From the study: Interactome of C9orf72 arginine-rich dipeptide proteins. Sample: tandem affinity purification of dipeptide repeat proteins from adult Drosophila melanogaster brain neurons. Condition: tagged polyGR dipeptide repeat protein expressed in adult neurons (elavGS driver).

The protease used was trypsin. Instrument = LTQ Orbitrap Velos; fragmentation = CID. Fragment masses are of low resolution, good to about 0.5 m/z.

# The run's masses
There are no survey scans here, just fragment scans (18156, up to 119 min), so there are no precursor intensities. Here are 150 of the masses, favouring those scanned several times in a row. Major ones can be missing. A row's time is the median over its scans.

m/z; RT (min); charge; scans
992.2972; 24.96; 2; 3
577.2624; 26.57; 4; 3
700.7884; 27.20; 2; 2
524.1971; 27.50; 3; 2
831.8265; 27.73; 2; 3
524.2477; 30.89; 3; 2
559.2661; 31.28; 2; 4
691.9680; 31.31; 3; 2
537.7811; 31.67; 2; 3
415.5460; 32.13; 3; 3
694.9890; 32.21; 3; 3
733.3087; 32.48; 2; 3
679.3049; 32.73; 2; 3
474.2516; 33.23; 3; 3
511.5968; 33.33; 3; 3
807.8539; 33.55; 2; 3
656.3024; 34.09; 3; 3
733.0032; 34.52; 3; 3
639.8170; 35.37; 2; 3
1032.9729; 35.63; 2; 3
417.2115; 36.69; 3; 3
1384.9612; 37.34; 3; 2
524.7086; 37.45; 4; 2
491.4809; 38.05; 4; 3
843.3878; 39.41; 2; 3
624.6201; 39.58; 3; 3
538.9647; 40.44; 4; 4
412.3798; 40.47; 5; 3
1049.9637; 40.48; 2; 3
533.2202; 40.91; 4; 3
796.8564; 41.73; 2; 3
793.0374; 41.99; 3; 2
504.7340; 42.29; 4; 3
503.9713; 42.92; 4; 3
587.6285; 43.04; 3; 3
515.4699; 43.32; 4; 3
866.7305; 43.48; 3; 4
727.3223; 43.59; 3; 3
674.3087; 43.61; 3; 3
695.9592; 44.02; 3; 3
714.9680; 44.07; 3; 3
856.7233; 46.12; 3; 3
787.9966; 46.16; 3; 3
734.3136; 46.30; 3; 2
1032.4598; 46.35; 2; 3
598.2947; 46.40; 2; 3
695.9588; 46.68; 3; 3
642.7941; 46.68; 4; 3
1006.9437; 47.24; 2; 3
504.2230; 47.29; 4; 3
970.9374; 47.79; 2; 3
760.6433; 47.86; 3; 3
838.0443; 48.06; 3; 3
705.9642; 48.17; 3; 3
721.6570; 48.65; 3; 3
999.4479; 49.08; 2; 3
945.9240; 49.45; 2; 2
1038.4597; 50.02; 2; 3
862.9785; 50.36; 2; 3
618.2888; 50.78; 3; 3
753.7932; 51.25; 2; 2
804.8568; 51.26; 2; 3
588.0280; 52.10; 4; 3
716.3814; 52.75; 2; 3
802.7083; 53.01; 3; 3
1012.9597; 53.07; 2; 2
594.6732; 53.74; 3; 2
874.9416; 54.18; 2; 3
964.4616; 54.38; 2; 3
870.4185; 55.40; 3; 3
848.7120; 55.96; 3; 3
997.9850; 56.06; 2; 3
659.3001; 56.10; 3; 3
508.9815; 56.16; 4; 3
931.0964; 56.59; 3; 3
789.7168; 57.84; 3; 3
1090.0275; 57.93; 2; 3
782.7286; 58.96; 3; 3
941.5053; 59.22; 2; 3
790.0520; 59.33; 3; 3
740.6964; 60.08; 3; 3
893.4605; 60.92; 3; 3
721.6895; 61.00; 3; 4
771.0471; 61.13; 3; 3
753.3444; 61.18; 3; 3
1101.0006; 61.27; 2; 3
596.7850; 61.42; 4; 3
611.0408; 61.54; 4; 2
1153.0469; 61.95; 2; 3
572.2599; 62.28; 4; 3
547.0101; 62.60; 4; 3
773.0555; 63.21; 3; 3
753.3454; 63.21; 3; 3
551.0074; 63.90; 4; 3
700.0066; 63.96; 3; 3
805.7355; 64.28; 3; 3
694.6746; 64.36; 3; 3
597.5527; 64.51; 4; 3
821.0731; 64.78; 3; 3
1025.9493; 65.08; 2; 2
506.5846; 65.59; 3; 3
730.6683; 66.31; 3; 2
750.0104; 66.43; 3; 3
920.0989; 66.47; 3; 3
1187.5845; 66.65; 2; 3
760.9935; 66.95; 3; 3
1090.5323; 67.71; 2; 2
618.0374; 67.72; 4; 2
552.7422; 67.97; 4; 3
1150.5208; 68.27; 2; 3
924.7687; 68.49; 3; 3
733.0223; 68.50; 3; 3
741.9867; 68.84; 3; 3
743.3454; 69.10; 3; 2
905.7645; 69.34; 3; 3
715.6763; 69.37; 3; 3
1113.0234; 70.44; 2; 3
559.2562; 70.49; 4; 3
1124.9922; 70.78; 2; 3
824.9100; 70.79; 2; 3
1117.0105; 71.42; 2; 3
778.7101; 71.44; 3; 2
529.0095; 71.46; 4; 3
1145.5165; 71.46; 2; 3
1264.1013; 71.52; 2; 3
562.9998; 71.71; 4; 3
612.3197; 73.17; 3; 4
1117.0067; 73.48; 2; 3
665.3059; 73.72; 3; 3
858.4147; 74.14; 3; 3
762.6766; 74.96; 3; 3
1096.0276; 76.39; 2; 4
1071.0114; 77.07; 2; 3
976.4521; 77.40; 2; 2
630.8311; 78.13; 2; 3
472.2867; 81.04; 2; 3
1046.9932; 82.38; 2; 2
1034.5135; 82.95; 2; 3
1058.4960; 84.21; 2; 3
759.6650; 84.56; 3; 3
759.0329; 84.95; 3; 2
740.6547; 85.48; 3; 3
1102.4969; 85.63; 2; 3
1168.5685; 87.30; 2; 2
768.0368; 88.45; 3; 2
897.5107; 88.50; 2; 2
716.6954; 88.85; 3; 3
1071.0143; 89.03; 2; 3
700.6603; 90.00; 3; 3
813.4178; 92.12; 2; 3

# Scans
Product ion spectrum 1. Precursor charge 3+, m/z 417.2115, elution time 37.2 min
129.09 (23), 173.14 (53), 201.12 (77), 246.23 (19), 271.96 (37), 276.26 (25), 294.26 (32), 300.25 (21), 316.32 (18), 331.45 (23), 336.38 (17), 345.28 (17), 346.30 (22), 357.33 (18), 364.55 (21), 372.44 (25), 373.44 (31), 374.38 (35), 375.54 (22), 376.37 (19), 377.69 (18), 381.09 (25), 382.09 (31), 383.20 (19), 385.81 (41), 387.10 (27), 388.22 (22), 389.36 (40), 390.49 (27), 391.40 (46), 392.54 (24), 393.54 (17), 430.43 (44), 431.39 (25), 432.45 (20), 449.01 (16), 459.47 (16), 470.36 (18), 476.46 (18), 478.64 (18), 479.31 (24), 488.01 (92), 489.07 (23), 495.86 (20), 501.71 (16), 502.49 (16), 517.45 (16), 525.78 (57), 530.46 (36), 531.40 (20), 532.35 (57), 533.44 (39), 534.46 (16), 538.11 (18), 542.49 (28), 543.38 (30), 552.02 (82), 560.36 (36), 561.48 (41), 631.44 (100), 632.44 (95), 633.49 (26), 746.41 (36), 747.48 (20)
Ions assigned: 294.26 is y2 | 560.36 is y4 | 345.28 is y5 2+ | 746.41 is y6 | 430.43 is y7 2+ | 488.01 is y8 2+ | 552.02 is y9 2+ | 276.26 is b2 | 391.40 is b3 | 747.48 is y6 M+1
Likeliest peptide: FKDLGEEHFK
Conf.: 99%

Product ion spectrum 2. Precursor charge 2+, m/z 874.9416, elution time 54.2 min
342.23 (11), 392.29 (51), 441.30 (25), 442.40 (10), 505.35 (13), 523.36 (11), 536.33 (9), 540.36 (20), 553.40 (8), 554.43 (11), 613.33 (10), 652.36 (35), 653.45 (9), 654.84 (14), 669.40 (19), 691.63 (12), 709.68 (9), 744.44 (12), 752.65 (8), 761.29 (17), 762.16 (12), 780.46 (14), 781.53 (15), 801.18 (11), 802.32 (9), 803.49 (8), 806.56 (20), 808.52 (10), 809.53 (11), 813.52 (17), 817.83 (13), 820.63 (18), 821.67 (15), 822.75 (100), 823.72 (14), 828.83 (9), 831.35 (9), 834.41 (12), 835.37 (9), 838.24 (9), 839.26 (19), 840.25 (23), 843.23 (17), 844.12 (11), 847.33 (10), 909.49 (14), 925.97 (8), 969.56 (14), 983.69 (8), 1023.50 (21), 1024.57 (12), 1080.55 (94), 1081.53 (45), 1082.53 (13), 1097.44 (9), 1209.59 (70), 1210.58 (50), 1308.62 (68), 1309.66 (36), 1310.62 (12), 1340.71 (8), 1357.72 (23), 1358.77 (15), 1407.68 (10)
Ions assigned: 392.29 is y4 | 505.35 is y5 | 652.36 is y6 | 780.46 is y7 | 909.49 is y8 | 1023.50 is y9 | 1080.55 is y10 | 1209.59 is y11 | 1308.62 is y12 | 654.84 is y12 2+ | 1407.68 is y13 | 342.23 is b3 | 441.30 is b4 | 540.36 is b5 | 669.40 is b6 | 969.56 is b9 | 1097.44 is b10 | 1357.72 is b12 | 523.36 is b5-NH3 | 1340.71 is b12-NH3 | 442.40 is b4 M+1 | 653.45 is y6 M+1 | 1024.57 is y9 M+1 | 1081.53 is y10 M+1 | 1210.58 is y11 M+1 | 1309.66 is y12 M+1 | 1358.77 is b12 M+1
Likeliest peptide: NINVVEGNEQFISASK
Conf.: 99%

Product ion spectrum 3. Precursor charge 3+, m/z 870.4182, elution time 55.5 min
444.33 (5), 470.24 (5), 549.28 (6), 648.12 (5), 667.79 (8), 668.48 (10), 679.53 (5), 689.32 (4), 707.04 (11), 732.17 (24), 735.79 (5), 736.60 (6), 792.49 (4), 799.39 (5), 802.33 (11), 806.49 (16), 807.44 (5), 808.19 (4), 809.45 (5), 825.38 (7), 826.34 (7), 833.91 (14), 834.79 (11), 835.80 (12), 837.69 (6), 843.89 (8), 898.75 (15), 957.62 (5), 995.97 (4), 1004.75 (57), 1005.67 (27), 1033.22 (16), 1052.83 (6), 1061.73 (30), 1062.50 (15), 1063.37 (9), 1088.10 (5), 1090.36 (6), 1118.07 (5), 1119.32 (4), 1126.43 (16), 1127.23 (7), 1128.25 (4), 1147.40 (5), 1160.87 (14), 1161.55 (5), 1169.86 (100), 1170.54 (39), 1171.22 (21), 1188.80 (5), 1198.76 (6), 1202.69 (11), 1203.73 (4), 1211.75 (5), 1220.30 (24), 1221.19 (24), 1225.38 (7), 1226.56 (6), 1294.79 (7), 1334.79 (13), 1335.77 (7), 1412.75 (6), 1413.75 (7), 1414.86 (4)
Ions assigned: 549.28 is y4 | 806.49 is y6 | 1334.79 is y12 | 667.79 is y12 2+ | 732.17 is y13 2+ | 833.91 is y15 2+ | 898.75 is y16 2+ | 1004.75 is y18 2+ | 1061.73 is y19 2+ | 1126.43 is y20 2+ | 1169.86 is y21 2+ | 1220.30 is y22 2+ | 802.33 is b15 2+ | 1160.87 is y21-H2O 2+ | 470.24 is b4-H2O | 807.44 is y6 M+1 | 1335.77 is y12 M+1
Likeliest peptide: (cam)-ITSENPDEGFKPSSGTVQELNFR
Conf.: 55%
Runners-up: another sequence or form 45%

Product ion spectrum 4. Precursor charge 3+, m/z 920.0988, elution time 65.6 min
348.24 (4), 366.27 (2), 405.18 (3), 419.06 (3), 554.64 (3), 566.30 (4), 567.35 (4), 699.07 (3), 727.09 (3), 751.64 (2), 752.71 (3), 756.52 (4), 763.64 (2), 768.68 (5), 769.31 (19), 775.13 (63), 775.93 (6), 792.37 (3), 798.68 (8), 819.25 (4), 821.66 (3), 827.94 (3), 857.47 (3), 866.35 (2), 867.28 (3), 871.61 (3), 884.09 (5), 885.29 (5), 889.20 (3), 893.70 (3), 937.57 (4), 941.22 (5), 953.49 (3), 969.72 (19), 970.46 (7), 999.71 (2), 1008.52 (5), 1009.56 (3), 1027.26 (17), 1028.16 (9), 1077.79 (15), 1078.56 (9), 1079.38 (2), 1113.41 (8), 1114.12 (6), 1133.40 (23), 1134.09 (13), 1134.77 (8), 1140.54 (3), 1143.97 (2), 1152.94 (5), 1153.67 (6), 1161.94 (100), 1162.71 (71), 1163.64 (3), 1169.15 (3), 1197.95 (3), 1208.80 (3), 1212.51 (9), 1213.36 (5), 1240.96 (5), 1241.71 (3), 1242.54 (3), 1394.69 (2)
Ions assigned: 566.30 is y4 | 937.57 is y6 | 1008.52 is y7 | 1208.80 is y9 | 1394.69 is y10 | 941.22 is y16 2+ | 969.72 is y17 2+ | 1027.26 is y18 2+ | 1077.79 is y19 2+ | 1161.94 is y21 2+ | 775.13 is y21 3+ | 366.27 is b3 | 1009.56 is y7 M+1
Likeliest peptide: YDSAPATDGSGTALGWTVAWK(cam)NNYR
Conf.: 85%
Runners-up: another sequence or form 15%

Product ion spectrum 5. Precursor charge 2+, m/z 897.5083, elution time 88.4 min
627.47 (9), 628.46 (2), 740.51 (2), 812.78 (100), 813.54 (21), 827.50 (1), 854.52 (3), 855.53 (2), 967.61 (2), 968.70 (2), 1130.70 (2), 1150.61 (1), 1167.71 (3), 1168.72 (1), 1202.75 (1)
Ions assigned: 627.47 is y5 | 740.51 is y6 | 854.52 is y7 | 967.61 is y8 | 1130.70 is y9 | 812.78 is y14 2+ | 827.50 is b8 | 1167.71 is b11 | 1150.61 is b11-NH3 | 628.46 is y5 M+1 | 855.53 is y7 M+1 | 968.70 is y8 M+1 | 1168.72 is b11 M+1
Likeliest peptide: GLPPVEAYLNIPELIR
Conf.: 90%

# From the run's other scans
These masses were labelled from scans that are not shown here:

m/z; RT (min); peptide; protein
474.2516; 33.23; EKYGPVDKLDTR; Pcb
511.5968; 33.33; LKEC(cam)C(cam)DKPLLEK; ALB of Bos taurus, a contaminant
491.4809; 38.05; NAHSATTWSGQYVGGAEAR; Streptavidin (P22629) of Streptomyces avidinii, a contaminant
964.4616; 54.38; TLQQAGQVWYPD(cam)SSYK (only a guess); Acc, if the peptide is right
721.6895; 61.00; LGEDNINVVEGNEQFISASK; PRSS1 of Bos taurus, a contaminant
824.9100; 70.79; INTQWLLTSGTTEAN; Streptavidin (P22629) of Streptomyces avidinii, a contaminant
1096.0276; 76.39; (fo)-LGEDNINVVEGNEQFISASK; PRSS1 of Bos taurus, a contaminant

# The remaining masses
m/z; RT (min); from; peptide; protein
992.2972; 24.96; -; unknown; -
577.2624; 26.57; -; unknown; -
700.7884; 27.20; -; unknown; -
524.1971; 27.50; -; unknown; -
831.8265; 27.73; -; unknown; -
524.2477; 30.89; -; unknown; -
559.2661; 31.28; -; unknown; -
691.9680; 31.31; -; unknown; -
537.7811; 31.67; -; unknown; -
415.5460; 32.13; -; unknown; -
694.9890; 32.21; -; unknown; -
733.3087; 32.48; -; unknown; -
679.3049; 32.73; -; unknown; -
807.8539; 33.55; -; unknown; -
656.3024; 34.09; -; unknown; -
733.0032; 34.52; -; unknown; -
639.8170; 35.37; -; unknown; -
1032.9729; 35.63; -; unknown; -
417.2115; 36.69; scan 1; FKDLGEEHFK; ALB of Bos taurus, a contaminant
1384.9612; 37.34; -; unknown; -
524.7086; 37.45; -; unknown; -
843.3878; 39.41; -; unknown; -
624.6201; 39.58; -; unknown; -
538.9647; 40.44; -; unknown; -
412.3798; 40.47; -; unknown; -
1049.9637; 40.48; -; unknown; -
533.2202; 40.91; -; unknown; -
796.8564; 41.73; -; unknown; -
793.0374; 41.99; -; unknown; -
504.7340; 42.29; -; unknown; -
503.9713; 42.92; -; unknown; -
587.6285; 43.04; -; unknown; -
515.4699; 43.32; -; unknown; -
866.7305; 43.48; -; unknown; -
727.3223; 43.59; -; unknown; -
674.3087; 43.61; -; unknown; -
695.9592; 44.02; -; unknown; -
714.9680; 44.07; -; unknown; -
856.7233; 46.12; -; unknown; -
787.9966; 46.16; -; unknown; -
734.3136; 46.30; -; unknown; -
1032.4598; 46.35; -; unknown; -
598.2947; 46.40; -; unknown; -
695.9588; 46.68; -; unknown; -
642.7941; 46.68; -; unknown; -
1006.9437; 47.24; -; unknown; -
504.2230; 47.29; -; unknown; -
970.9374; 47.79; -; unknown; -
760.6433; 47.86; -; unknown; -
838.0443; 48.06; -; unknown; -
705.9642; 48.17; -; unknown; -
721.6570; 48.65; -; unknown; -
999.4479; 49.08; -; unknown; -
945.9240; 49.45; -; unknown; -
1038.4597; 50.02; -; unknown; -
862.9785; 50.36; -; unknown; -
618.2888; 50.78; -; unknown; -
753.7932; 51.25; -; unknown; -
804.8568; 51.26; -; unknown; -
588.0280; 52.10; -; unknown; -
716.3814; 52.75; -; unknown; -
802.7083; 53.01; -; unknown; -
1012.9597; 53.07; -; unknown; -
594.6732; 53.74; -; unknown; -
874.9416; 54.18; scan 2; NINVVEGNEQFISASK; PRSS1 of Bos taurus, a contaminant
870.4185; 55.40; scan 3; (cam)-ITSENPDEGFKPSSGTVQELNFR (uncertain); Acc, if the peptide is right
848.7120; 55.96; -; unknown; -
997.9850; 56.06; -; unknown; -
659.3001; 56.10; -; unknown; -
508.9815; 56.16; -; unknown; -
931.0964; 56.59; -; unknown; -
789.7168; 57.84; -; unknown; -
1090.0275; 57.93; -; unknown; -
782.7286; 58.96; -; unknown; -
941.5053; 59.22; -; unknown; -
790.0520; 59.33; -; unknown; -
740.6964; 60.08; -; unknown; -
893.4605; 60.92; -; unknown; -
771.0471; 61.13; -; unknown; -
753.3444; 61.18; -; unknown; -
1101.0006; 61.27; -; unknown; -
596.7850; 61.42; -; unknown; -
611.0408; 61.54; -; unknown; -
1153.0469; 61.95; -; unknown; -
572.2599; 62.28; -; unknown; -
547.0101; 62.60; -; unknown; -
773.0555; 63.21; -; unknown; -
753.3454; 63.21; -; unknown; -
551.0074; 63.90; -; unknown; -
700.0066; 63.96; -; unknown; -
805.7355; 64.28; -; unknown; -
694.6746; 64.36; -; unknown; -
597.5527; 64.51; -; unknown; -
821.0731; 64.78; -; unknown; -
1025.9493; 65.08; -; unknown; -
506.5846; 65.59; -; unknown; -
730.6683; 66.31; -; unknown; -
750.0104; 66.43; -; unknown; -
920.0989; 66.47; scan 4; YDSAPATDGSGTALGWTVAWK(cam)NNYR; Streptavidin (P22629) of Streptomyces avidinii, a contaminant
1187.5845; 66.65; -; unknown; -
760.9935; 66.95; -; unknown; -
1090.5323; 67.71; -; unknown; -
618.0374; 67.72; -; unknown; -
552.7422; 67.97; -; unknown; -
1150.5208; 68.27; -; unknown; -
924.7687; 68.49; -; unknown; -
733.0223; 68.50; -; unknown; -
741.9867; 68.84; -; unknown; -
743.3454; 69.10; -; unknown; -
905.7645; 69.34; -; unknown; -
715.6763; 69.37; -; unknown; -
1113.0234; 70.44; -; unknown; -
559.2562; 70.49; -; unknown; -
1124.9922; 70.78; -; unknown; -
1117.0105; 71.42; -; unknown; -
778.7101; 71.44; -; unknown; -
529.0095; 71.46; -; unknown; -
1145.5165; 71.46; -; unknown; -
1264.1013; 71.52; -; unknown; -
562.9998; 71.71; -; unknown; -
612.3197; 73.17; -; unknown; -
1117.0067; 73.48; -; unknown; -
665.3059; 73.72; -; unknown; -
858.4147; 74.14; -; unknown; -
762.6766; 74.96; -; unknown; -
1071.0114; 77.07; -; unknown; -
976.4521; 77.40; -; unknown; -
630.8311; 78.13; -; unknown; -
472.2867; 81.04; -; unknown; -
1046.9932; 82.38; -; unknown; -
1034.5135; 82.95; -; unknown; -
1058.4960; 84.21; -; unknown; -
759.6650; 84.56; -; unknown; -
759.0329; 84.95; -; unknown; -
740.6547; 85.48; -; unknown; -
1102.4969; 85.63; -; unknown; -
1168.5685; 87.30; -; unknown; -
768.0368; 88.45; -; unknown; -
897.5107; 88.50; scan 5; GLPPVEAYLNIPELIR; Pcb
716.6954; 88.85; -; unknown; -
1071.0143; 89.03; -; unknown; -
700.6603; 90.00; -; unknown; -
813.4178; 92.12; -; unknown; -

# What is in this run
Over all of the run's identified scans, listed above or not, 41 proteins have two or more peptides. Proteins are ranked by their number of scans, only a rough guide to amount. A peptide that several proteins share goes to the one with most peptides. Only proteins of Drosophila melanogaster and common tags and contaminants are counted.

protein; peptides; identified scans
Streptavidin (P22629, Streptomyces avidinii), a common contaminant; 32; 657
Albumin (ALB, P02769, Bos taurus), a common contaminant; 53; 269
Pyruvate carboxylase (Pcb, Q0E9E2); 53; 160
Serine protease 1 (PRSS1, P00760, Bos taurus), a common contaminant; 15; 120
Acetyl-CoA carboxylase, isoform A (Acc, A1Z784); 34; 62
Keratin, type II cytoskeletal 1 (KRT1, P04264, Homo sapiens), a common contaminant; 23; 35
Keratin, type I cytoskeletal 10 (KRT10, P13645, Homo sapiens), a common contaminant; 18; 27
Keratin, type II cytoskeletal 2 epidermal (KRT2, P35908, Homo sapiens), a common contaminant; 14; 20
Myosin heavy chain, muscle (Mhc, P05661); 12; 15
Keratin, type I cytoskeletal 9 (KRT9, P35527, Homo sapiens), a common contaminant; 11; 15
Probable isocitrate dehydrogenase [NAD] subunit alpha, mitochondrial (Idh3a, Q9VWH4); 8; 15
Tubulin beta-1 chain (betaTub56D, Q24560); 7; 15
GM14617p (Mccc1, Q9V9T5); 11; 14
AT02348p (UQCR-C2, Q9VV75); 7; 11
Dihydrolipoyllysine-residue succinyltransferase component of 2-oxoglutarate dehydrogenase complex, mitochondrial (Dlst, Q9VGQ1); 6; 11
Tubulin alpha-3 chain (alphaTub84D, P06605) (or a close relative); 7; 9
Keratin, type I cytoskeletal 14 (KRT14, P02533, Homo sapiens), a common contaminant; 7; 7
Immunoglobulin G-binding protein A (spa, P38507, Staphylococcus aureus), a common contaminant; 6; 7
Keratin, type II cytoskeletal 6A (KRT6A, P02538, Homo sapiens), a common contaminant; 5; 7
ATP synthase subunit alpha, mitochondrial (blw, P35381); 6; 6
Calcium-transporting ATPase sarcoplasmic/endoplasmic reticulum type (SERCA, P22700); 5; 6
RH52661p (Bbd, Q8IGD1); 3; 6
GH15296p (Scp1, Q8MSI2); 5; 5
ADP,ATP carrier protein (sesB, Q26365); 4; 5
Pyruvate dehydrogenase E1 component subunit beta, mitochondrial (Pdhb, Q7K5K3); 4; 4
Mf5 protein (Mf, Q9VFC7); 4; 4
Accessory gland protein Acp36DE (Acp36DE, Q9V3R1); 3; 4
Actin, larval muscle (Act79B, P02574) (or a close relative); 3; 4
FI20725p1 (CG15293-RA, I7CDY4); 3; 4
Cathepsin L1 (CtsL1, Q95029); 2; 4
LD07532p (wal, Q7KLW5); 2; 4
ATP synthase subunit beta, mitochondrial (ATPsynbeta, Q05825); 3; 3
Isocitric dehydrogenase subunit beta (Idh3b, Q9VD58); 3; 3
Alpha-S1-casein (CSN1S1, P02662, Bos taurus), a common contaminant; 2; 3
Dermcidin (DCD, P81605, Homo sapiens), a common contaminant; 2; 3
Pyruvate kinase (Pyk, O62619); 2; 2
Probable methylcrotonoyl-CoA carboxylase beta chain, mitochondrial (Mccc2, Q9V9A7); 2; 2
Keratin, type II cytoskeletal 5 (KRT5, P13647, Homo sapiens), a common contaminant; 2; 2
Delta-1-pyrroline-5-carboxylate synthase (P5CS, Q9VNW6); 2; 2
CG6459 protein (CG6459, A0APE4); 2; 2
Limpet, isoform J (Lmpt, M9MRX0); 2; 2